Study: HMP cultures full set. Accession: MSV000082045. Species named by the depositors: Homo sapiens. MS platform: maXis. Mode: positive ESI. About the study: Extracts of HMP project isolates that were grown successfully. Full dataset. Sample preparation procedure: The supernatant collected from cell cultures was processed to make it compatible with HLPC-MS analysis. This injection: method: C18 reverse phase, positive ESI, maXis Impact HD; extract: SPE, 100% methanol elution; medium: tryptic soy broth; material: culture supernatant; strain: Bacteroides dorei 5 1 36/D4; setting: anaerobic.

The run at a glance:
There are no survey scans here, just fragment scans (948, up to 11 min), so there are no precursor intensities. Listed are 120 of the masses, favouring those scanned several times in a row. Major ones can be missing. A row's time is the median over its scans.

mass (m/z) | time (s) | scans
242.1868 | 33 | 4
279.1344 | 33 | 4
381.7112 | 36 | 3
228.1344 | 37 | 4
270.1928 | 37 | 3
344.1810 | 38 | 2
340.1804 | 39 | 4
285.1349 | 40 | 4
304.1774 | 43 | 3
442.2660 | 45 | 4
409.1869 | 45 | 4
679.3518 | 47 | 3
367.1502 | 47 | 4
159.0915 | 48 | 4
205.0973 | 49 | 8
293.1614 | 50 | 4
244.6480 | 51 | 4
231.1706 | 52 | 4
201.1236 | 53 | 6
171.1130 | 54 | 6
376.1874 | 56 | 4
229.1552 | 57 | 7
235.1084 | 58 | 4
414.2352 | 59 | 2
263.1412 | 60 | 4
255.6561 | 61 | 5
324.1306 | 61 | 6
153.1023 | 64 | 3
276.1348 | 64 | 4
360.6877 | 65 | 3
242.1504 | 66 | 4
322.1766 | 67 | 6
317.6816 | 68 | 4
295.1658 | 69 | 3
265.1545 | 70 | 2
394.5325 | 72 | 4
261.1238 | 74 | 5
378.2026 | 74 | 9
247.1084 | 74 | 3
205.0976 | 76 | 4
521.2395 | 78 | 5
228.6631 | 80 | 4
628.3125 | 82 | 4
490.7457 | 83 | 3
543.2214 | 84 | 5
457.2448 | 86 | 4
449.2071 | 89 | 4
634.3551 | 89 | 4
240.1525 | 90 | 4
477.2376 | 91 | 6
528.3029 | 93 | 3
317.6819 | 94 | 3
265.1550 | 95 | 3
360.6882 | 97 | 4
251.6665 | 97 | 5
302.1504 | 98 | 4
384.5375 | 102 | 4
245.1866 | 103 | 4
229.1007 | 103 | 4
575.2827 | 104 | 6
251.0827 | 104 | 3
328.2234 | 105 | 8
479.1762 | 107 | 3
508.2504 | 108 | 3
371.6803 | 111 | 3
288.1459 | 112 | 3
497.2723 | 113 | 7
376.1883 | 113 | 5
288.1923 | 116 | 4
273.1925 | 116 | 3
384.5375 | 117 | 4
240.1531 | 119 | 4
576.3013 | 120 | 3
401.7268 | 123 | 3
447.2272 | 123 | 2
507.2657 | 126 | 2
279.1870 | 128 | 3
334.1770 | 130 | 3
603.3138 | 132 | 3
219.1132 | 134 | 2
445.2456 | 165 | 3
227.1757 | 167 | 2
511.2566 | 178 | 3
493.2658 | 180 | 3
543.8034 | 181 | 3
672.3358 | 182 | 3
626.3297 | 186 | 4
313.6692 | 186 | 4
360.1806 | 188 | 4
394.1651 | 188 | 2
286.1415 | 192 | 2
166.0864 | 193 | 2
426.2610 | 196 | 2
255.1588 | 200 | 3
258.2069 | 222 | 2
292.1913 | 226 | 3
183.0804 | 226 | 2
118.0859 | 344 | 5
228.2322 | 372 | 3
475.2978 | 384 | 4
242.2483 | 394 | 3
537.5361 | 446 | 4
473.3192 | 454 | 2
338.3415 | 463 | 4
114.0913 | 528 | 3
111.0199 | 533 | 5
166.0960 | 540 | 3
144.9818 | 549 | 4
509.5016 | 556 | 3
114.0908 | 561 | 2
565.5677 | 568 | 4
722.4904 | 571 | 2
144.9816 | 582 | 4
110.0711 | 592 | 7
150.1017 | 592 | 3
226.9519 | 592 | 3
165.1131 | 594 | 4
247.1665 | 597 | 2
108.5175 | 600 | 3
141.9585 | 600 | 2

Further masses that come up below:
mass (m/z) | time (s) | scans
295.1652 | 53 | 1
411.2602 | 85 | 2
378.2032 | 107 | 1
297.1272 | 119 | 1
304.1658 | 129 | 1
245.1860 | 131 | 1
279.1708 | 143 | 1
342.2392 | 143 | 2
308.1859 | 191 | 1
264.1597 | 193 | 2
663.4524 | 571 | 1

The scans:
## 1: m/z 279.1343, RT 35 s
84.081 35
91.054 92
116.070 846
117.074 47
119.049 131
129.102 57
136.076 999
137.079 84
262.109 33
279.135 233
Putatively tyrosyl-proline (C14H18N2O4, [M+H]+): C1(C(=O)O)CCCN1C(=O)C(N)Cc1ccc(O)cc1.
Peak formulas, by exact mass:
  m/z 279.135 C14H19N2O4+ precursor
  m/z 136.076 C8H10NO+ tyrosine immonium
  m/z 119.049 C8H7O+
  m/z 116.070 C5H10NO2+ (piece *N1CCCC1C(=O)O)
  m/z 91.054 C7H7+ benzyl/tropylium
  m/z 84.081 C5H10N+

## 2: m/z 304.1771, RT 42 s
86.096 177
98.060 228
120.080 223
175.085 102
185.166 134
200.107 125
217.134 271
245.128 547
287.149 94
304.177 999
Likely N=C(N)NCCCC1NC(=O)C(Cc2ccccc2)NC1=O or a close isomer (C15H21N5O2, [M+H]+). Likely class: Carboxylic acids and derivatives.
Peak formulas, by exact mass:
  m/z 304.177 C15H22N5O2+ precursor
  m/z 287.149 C15H19N4O2+ (loss of NH3)
  m/z 245.128 C14H17N2O2+ (loss of CH5N3)
  m/z 217.134 C13H17N2O+ (loss of C2H5N3O)
  m/z 200.107 C13H14NO+
  m/z 175.085 C10H11N2O+
  m/z 120.080 C8H10N+
  m/z 98.060 C5H8NO+
  m/z 86.096 C5H12N+

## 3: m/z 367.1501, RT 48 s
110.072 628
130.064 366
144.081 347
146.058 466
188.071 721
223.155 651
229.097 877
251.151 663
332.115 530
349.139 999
Likely 1-beta-D-Glucopyranosyl-L-tryptophan, NC(Cc1cn(C2OC(CO)C(O)C(O)C2O)c2ccccc12)C(=O)O or a close isomer (C17H22N2O7, [M+H]+).
Peak formulas, by exact mass:
  m/z 349.139 C17H21N2O6+ (loss of H2O)
  m/z 251.151 C14H21NO3+•
  m/z 229.097 C13H13N2O2+
  m/z 223.155 C13H21NO2+•
  m/z 188.071 C11H10NO2+
  m/z 144.081 C10H10N+
  m/z 130.064 C9H8N+

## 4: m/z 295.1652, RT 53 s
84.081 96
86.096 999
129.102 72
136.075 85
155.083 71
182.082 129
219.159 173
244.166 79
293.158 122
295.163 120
Tentatively H-Leu-Tyr-OH, CC(C)CC(N)C(=O)NC(Cc1ccc(O)cc1)C(=O)O or a related isomer (C15H22N2O4, [M+H]+). Likely class: Carboxylic acids and derivatives.
Peak formulas, by exact mass:
  m/z 182.082 C9H12NO3+
  m/z 136.075 C8H10NO+
  m/z 129.102 C6H13N2O+
  m/z 86.096 C5H12N+
  m/z 84.081 C5H10N+
Candidates for C15H22N2O4 [M+H]+, with the chance of each:
  H-Leu-Tyr-OH, CC(C)CC(N)C(=O)NC(Cc1ccc(O)cc1)C(=O)O (31%)
  Ile-Tyr, CCC(C)C(N)C(=O)NC(Cc1ccc(O)cc1)C(=O)O (7%)
  something else (62%)

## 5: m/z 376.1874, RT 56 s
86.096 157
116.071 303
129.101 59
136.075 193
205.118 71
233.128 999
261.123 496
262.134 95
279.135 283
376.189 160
Likely Pro-Tyr-Pro, O=C(NC(Cc1ccc(O)cc1)C(=O)N1CCCC1C(=O)O)C1CCCN1 or a close isomer (C19H25N3O5, [M+H]+).
Peak formulas, by exact mass:
  m/z 279.135 C14H19N2O4+ (loss of C5H7NO)
  m/z 262.134 C17H16N3+
  m/z 261.123 C14H17N2O3+
  m/z 233.128 C13H17N2O2+
  m/z 205.118 C8H17N2O4+
  m/z 136.075 C8H10NO+
  m/z 129.101 C6H13N2O+
  m/z 116.071 C5H10NO2+
  m/z 86.096 C5H12N+

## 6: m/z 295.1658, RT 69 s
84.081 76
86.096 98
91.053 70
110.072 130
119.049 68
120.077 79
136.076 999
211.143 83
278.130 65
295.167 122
Formula C15H22N2O4, ion [M+H]+. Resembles H-Tyr-Leu-OH (c1(CC(N)C(=O)NC(CC(C)C)C(=O)O)ccc(O)cc1) but not peak for peak; possibly an isomer. Could also be H-Tyr-Ile-OH (CCC(C)C(NC(=O)C(N)Cc1ccc(O)cc1)C(=O)O).
Peak formulas, by exact mass:
  m/z 295.167 C15H23N2O4+ precursor
  m/z 136.076 C8H10NO+
  m/z 119.049 C8H7O+
  m/z 91.053 C7H7+
  m/z 86.096 C5H12N+
  m/z 84.081 C5H10N+

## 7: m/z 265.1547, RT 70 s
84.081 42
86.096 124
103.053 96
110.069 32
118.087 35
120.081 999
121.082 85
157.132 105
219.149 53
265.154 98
[M+H]+ of C14H20N2O3: Phenylalanylvaline, CC(C)C(NC(=O)C(N)Cc1ccccc1)C(=O)O, or an isomer much like it.
Peak formulas, by exact mass:
  m/z 265.154 C14H21N2O3+ precursor
  m/z 219.149 C13H19N2O+ (loss of CH2O2)
  m/z 120.081 C8H10N+
  m/z 103.053 C8H7+
  m/z 86.096 C5H12N+
  m/z 84.081 C5H10N+

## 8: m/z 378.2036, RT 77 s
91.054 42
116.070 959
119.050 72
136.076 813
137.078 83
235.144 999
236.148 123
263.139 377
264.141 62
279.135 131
Likely Tyr-Val-Pro, CC(C)C(NC(=O)C(N)Cc1ccc(O)cc1)C(=O)N1CCCC1C(=O)O or a close isomer (C19H27N3O5, [M+H]+).
Peak formulas, by exact mass:
  m/z 279.135 C14H19N2O4+ (loss of C5H9NO)
  m/z 263.139 C14H19N2O3+
  m/z 235.144 C13H19N2O2+
  m/z 136.076 C8H10NO+
  m/z 119.050 C8H7O+
  m/z 116.070 C5H10NO2+
  m/z 91.054 C7H7+

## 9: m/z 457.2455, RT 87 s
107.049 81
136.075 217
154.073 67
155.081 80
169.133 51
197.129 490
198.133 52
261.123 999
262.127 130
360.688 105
Tentatively Mabetailiamide, CC(C)C1NC(=O)C2CCCN2C(=O)C(Cc2ccc(O)cc2)NC(=O)C2CCCN2C1=O or a related isomer (C24H32N4O5, [M+H]+).
Peak formulas, by exact mass:
  m/z 261.123 C14H17N2O3+
  m/z 197.129 C10H17N2O2+
  m/z 169.133 C9H17N2O+
  m/z 155.081 C7H11N2O2+
  m/z 136.075 C8H10NO+
  m/z 107.049 C7H7O+

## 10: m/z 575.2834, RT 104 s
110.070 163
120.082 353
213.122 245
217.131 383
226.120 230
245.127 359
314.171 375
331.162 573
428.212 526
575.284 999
Likely NC(=O)CCC(NC(=O)C1CCCN1C(=O)C1CCCN1C(=O)C(N)Cc1ccccc1)C(=O)NC(CO)C(=O)O or a close isomer (C27H38N6O8, [M+H]+).
Peak formulas, by exact mass:
  m/z 575.284 C27H39N6O8+ precursor
  m/z 428.212 C18H30N5O7+
  m/z 314.171 C14H24N3O5+
  m/z 245.127 C14H17N2O2+
  m/z 213.122 C10H17N2O3+
  m/z 110.070 C5H8N3+

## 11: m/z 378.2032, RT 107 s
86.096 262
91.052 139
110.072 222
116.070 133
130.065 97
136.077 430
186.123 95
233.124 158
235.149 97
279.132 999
Tentatively Val-Pro-Tyr, CC(C)C(N)C(=O)N1CCCC1C(=O)NC(Cc1ccc(O)cc1)C(=O)O or a related isomer (C19H27N3O5, [M+H]+). A better scan would help confirm this.
Peak formulas, by exact mass:
  m/z 279.132 C14H19N2O4+ (loss of C5H9NO)
  m/z 235.149 C18H19+
  m/z 186.123 C8H16N3O2+
  m/z 130.065 C9H8N+
  m/z 116.070 C5H10NO2+
  m/z 86.096 C5H12N+

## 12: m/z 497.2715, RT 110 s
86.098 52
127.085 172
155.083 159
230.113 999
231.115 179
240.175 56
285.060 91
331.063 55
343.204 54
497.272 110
Tentatively CCC(C)C(NC(=O)C1CCCN1C(=O)CN)C(=O)N1CCCC1C(=O)NC(CC(N)=O)C(=O)O or a related isomer (C22H36N6O7, [M+H]+). Likely class: Polypeptides.
Peak formulas, by exact mass:
  m/z 497.272 C22H37N6O7+ precursor
  m/z 240.175 C17H22N+
  m/z 230.113 C9H16N3O4+

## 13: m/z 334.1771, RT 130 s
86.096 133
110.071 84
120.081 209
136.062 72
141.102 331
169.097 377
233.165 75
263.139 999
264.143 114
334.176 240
Likely Ala-Pro-Phe, CC(N)C(=O)N1CCCC1C(=O)NC(Cc1ccccc1)C(=O)O or a close isomer (C17H23N3O4, [M+H]+).
Peak formulas, by exact mass:
  m/z 334.176 C17H24N3O4+ precursor
  m/z 263.139 C14H19N2O3+ (loss of C3H5NO)
  m/z 233.165 C14H21N2O+
  m/z 169.097 C8H13N2O2+
  m/z 141.102 C7H13N2O+
  m/z 120.081 C8H10N+
  m/z 110.071 C5H8N3+
  m/z 86.096 C5H12N+

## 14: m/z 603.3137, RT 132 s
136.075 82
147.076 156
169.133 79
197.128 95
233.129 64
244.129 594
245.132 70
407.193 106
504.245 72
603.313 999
Likely CC(C)C(N)C(=O)N1CCCC1C(=O)NC(Cc1ccc(O)cc1)C(=O)N1CCCC1C(=O)NC(CCC(N)=O)C(=O)O or a close isomer (C29H42N6O8, [M+H]+). Likely class: Polypeptides.
Peak formulas, by exact mass:
  m/z 603.313 C29H43N6O8+ precursor
  m/z 504.245 C24H34N5O7+ (loss of C5H9NO)
  m/z 244.129 C10H18N3O4+
  m/z 233.129 C13H17N2O2+
  m/z 197.128 C10H17N2O2+
  m/z 169.133 C9H17N2O+
  m/z 147.076 C5H11N2O3+
  m/z 136.075 C8H10NO+

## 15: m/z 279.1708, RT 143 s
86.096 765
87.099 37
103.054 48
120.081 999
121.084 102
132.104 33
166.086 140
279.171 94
Tentatively H-Phe-Leu-OH, CC(C)CC(NC(=O)C(N)Cc1ccccc1)C(=O)O or a related isomer (C15H22N2O3, [M+H]+). Likely class: Carboxylic acids and derivatives.
Peak formulas, by exact mass:
  m/z 279.171 C15H23N2O3+ precursor
  m/z 166.086 C9H12NO2+
  m/z 120.081 C8H10N+
  m/z 103.054 C8H7+
  m/z 86.096 C5H12N+

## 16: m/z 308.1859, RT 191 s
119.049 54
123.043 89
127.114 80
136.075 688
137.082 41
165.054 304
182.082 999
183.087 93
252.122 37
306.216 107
C17H25NO4, [M+H]+: Tyr-C8:0 or an isomer (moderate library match). c1cc(CC(NC(=O)CCCCCCC)C(=O)O)ccc1O.
Peak formulas, by exact mass:
  m/z 182.082 C9H12NO3+
  m/z 165.054 C9H9O3+
  m/z 136.075 C8H10NO+
  m/z 123.043 C7H7O2+
  m/z 119.049 C8H7O+

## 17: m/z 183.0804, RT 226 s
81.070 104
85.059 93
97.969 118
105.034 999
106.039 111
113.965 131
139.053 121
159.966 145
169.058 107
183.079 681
Tentatively Benzophenone, O=C(c1ccccc1)c1ccccc1 or a related isomer (C13H10O, [M+H]+).
Peak formulas, by exact mass:
  m/z 183.079 C13H11O+ precursor
  m/z 139.053 C11H7+ (loss of C2H4O)
  m/z 105.034 C7H5O+ (loss of C6H6)
Candidates for C13H10O [M+H]+, with the chance of each:
  Benzophenone, O=C(c1ccccc1)c1ccccc1 (43%)
  something else (57%)

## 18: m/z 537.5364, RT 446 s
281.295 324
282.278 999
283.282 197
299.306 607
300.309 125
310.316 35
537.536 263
Tentatively N-[2-(hexadecanoylamino)ethyl]hexadecanamide, CCCCCCCCCCCCCCCC(=O)NCCNC(=O)CCCCCCCCCCCCCCC or a related isomer (C34H68N2O2, [M+H]+).
Peak formulas, by exact mass:
  m/z 537.536 C34H69N2O2+ precursor
  m/z 299.306 C18H39N2O+
  m/z 282.278 C18H36NO+
  m/z 281.295 C18H37N2+

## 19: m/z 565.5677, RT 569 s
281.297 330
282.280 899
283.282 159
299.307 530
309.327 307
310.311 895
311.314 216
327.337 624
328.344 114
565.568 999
Likely N-[2-(hexadecanoylamino)ethyl]octadecanamide, CCCCCCCCCCCCCCCCCC(=O)NCCNC(=O)CCCCCCCCCCCCCCC or a close isomer (C36H72N2O2, [M+H]+).
Peak formulas, by exact mass:
  m/z 565.568 C36H73N2O2+ precursor
  m/z 327.337 C20H43N2O+
  m/z 310.311 C20H40NO+
  m/z 309.327 C20H41N2+
  m/z 299.307 C18H39N2O+
  m/z 282.280 C18H36NO+
  m/z 281.297 C18H37N2+

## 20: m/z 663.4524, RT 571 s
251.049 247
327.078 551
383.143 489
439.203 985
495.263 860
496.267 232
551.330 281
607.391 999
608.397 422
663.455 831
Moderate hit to Tris(2,4-di-tert-butylphenyl)phosphate, c1cc(C(C)(C)C)cc(C(C)(C)C)c1OP(=O)(Oc1ccc(C(C)(C)C)cc1C(C)(C)C)Oc1ccc(C(C)(C)C)cc1C(C)(C)C; C42H63O4P as [M+H]+. The formula is firmer than the structure.
Peak formulas, by exact mass:
  m/z 663.455 C42H64O4P+ precursor
  m/z 607.391 C38H56O4P+ (loss of C4H8)
  m/z 551.330 C34H48O4P+
  m/z 495.263 C30H40O4P+
  m/z 439.203 C26H32O4P+
  m/z 383.143 C22H24O4P+

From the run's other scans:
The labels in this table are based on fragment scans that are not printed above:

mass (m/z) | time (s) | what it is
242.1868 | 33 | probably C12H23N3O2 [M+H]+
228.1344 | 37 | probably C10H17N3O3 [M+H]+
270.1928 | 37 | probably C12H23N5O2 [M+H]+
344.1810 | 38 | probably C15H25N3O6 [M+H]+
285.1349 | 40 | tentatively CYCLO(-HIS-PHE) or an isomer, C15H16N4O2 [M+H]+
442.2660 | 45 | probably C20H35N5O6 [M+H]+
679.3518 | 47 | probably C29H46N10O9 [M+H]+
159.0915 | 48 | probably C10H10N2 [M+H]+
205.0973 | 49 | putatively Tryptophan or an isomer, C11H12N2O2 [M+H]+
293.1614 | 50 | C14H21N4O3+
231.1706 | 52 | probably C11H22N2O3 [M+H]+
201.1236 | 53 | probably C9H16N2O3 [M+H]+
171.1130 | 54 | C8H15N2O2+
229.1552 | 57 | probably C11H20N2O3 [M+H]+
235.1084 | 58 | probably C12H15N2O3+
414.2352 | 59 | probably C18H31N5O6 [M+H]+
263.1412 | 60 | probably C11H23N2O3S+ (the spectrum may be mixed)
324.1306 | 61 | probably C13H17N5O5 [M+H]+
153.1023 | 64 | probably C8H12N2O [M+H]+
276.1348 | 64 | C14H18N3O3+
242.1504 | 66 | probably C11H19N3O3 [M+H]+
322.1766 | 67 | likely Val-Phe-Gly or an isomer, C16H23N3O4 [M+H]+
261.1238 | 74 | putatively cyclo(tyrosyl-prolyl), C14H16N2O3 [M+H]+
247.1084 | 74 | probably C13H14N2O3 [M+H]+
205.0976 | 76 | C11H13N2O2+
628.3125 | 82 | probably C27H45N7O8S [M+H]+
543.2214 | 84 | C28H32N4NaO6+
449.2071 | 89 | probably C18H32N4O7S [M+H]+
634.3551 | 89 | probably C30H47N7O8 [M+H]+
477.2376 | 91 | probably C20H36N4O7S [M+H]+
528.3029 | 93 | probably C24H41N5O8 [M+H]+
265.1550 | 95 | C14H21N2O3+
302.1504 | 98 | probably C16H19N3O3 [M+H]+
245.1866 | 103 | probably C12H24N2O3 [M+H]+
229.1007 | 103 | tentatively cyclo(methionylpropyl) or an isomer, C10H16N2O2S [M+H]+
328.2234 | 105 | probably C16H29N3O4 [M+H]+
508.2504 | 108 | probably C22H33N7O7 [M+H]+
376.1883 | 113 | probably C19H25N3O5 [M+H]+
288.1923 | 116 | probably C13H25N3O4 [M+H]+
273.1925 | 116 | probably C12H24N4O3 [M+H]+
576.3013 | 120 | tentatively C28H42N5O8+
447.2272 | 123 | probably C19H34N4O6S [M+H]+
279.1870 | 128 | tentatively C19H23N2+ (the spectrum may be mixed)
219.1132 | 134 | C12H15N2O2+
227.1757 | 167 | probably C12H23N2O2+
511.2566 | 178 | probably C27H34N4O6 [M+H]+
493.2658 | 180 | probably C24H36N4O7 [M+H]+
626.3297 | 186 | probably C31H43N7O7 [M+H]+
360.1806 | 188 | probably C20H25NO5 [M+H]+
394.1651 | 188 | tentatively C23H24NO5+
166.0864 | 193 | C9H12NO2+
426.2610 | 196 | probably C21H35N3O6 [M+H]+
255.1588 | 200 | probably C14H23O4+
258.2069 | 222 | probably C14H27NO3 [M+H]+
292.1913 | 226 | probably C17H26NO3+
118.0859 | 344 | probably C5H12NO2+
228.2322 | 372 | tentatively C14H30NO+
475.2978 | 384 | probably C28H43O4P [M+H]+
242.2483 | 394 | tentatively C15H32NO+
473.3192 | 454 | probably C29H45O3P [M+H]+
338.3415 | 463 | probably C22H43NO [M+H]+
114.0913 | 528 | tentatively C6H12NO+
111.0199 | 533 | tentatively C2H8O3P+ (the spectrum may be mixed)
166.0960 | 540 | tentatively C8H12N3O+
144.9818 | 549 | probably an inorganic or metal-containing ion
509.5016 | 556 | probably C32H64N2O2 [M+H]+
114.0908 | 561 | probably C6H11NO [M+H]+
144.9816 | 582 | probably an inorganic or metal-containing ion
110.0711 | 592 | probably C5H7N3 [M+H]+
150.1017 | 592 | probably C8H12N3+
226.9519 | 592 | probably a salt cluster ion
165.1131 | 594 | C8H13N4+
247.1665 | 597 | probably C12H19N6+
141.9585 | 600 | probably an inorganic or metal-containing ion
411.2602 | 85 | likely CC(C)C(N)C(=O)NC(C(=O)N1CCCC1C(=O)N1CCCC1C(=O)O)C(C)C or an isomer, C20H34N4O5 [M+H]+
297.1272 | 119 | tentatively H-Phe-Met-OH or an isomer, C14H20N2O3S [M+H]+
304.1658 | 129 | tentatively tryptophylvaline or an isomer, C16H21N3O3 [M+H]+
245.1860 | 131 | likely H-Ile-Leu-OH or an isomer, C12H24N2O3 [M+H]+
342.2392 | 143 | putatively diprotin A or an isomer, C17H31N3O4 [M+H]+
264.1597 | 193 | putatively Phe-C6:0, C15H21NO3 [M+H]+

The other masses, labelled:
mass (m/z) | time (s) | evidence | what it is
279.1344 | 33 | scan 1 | putatively tyrosyl-proline, C14H18N2O4 [M+H]+
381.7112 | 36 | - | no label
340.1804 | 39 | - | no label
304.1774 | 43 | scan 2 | likely N=C(N)NCCCC1NC(=O)C(Cc2ccccc2)NC1=O or an isomer, C15H21N5O2 [M+H]+
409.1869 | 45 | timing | probably [2M+H]+ of the molecule that gives 205.0973 (putatively Tryptophan or an isomer)
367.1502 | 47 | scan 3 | likely 1-beta-D-Glucopyranosyl-L-tryptophan or an isomer, C17H22N2O7 [M+H]+
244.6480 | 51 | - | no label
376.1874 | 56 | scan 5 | likely Pro-Tyr-Pro or an isomer, C19H25N3O5 [M+H]+
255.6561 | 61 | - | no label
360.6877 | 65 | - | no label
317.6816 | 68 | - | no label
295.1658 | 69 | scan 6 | tentatively H-Tyr-Leu-OH or an isomer, C15H22N2O4 [M+H]+
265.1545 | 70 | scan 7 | Phenylalanylvaline or an isomer, C14H20N2O3 [M+H]+
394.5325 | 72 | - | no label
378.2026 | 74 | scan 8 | likely Tyr-Val-Pro or an isomer, C19H27N3O5 [M+H]+
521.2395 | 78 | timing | probably [2M+H]+ of the molecule that gives 261.1238 (putatively cyclo(tyrosyl-prolyl))
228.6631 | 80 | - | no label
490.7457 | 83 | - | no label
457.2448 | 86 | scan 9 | tentatively Mabetailiamide or an isomer, C24H32N4O5 [M+H]+
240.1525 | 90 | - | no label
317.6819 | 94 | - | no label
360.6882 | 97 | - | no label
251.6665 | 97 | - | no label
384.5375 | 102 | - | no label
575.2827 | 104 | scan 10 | likely NC(=O)CCC(NC(=O)C1CCCN1C(=O)C1CCCN1C(=O)C(N)Cc1ccccc1)C(=O)NC(CO)C(=O)O or an isomer, C27H38N6O8 [M+H]+
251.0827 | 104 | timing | probably [M+Na]+ of the molecule that gives 229.1007 (tentatively cyclo(methionylpropyl) or an isomer)
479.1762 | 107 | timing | probably [2M+Na]+ of the molecule that gives 229.1007 (tentatively cyclo(methionylpropyl) or an isomer)
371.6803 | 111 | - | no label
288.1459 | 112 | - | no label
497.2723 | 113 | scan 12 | tentatively CCC(C)C(NC(=O)C1CCCN1C(=O)CN)C(=O)N1CCCC1C(=O)NC(CC(N)=O)C(=O)O or an isomer, C22H36N6O7 [M+H]+
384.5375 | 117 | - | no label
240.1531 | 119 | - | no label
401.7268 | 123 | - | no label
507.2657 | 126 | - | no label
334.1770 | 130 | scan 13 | likely Ala-Pro-Phe or an isomer, C17H23N3O4 [M+H]+
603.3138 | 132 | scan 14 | likely CC(C)C(N)C(=O)N1CCCC1C(=O)NC(Cc1ccc(O)cc1)C(=O)N1CCCC1C(=O)NC(CCC(N)=O)C(=O)O or an isomer, C29H42N6O8 [M+H]+
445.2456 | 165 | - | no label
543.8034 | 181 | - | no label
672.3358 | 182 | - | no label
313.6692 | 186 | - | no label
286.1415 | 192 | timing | probably [M+Na]+ of the molecule that gives 264.1597 (putatively Phe-C6:0)
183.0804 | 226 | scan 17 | tentatively Benzophenone or an isomer, C13H10O [M+H]+, usually a lab contaminant
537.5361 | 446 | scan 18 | tentatively N-[2-(hexadecanoylamino)ethyl]hexadecanamide or an isomer, C34H68N2O2 [M+H]+, usually a lab contaminant
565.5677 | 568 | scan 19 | likely N-[2-(hexadecanoylamino)ethyl]octadecanamide or an isomer, C36H72N2O2 [M+H]+, usually a lab contaminant
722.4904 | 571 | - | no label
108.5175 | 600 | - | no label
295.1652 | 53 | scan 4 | tentatively H-Leu-Tyr-OH or an isomer, C15H22N2O4 [M+H]+
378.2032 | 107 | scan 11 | tentatively Val-Pro-Tyr or an isomer, C19H27N3O5 [M+H]+
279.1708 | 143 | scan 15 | tentatively H-Phe-Leu-OH or an isomer, C15H22N2O3 [M+H]+
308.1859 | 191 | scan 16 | tentatively Tyr-C8:0 or an isomer, C17H25NO4 [M+H]+
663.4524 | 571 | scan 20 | tentatively Tris(2,4-di-tert-butylphenyl)phosphate or an isomer, C42H63O4P [M+H]+, usually a lab contaminant

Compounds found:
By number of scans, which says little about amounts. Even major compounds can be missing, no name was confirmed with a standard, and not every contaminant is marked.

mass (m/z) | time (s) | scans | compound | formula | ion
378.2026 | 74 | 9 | likely Tyr-Val-Pro or an isomer | C19H27N3O5 | [M+H]+
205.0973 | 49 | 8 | putatively Tryptophan or an isomer | C11H12N2O2 | [M+H]+
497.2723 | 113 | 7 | tentatively CCC(C)C(NC(=O)C1CCCN1C(=O)CN)C(=O)N1CCCC1C(=O)NC(CC(N)=O)C(=O)O or an isomer | C22H36N6O7 | [M+H]+
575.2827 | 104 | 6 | likely NC(=O)CCC(NC(=O)C1CCCN1C(=O)C1CCCN1C(=O)C(N)Cc1ccccc1)C(=O)NC(CO)C(=O)O or an isomer | C27H38N6O8 | [M+H]+
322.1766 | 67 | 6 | likely Val-Phe-Gly or an isomer | C16H23N3O4 | [M+H]+
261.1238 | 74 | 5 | putatively cyclo(tyrosyl-prolyl) | C14H16N2O3 | [M+H]+
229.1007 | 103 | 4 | tentatively cyclo(methionylpropyl) or an isomer | C10H16N2O2S | [M+H]+
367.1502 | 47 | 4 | likely 1-beta-D-Glucopyranosyl-L-tryptophan or an isomer | C17H22N2O7 | [M+H]+
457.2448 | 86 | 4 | tentatively Mabetailiamide or an isomer | C24H32N4O5 | [M+H]+
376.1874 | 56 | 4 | likely Pro-Tyr-Pro or an isomer | C19H25N3O5 | [M+H]+
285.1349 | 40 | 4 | tentatively CYCLO(-HIS-PHE) or an isomer | C15H16N4O2 | [M+H]+
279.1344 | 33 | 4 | putatively tyrosyl-proline | C14H18N2O4 | [M+H]+
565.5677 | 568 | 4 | likely N-[2-(hexadecanoylamino)ethyl]octadecanamide or an isomer, usually a lab contaminant | C36H72N2O2 | [M+H]+
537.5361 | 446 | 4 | tentatively N-[2-(hexadecanoylamino)ethyl]hexadecanamide or an isomer, usually a lab contaminant | C34H68N2O2 | [M+H]+
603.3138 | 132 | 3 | likely CC(C)C(N)C(=O)N1CCCC1C(=O)NC(Cc1ccc(O)cc1)C(=O)N1CCCC1C(=O)NC(CCC(N)=O)C(=O)O or an isomer | C29H42N6O8 | [M+H]+
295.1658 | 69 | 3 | tentatively H-Tyr-Leu-OH or an isomer | C15H22N2O4 | [M+H]+
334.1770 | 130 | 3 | likely Ala-Pro-Phe or an isomer | C17H23N3O4 | [M+H]+
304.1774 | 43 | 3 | likely N=C(N)NCCCC1NC(=O)C(Cc2ccccc2)NC1=O or an isomer | C15H21N5O2 | [M+H]+
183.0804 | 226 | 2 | tentatively Benzophenone or an isomer, usually a lab contaminant | C13H10O | [M+H]+
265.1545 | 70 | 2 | Phenylalanylvaline or an isomer | C14H20N2O3 | [M+H]+
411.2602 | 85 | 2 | likely CC(C)C(N)C(=O)NC(C(=O)N1CCCC1C(=O)N1CCCC1C(=O)O)C(C)C or an isomer | C20H34N4O5 | [M+H]+
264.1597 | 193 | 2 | putatively Phe-C6:0 | C15H21NO3 | [M+H]+
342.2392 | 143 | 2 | putatively diprotin A or an isomer | C17H31N3O4 | [M+H]+
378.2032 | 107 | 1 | tentatively Val-Pro-Tyr or an isomer | C19H27N3O5 | [M+H]+
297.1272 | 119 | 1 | tentatively H-Phe-Met-OH or an isomer | C14H20N2O3S | [M+H]+
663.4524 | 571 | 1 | tentatively Tris(2,4-di-tert-butylphenyl)phosphate or an isomer, usually a lab contaminant | C42H63O4P | [M+H]+
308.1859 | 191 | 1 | tentatively Tyr-C8:0 or an isomer | C17H25NO4 | [M+H]+
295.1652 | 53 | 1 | tentatively H-Leu-Tyr-OH or an isomer | C15H22N2O4 | [M+H]+
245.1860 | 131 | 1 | likely H-Ile-Leu-OH or an isomer | C12H24N2O3 | [M+H]+
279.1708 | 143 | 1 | tentatively H-Phe-Leu-OH or an isomer | C15H22N2O3 | [M+H]+
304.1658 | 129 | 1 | tentatively tryptophylvaline or an isomer | C16H21N3O3 | [M+H]+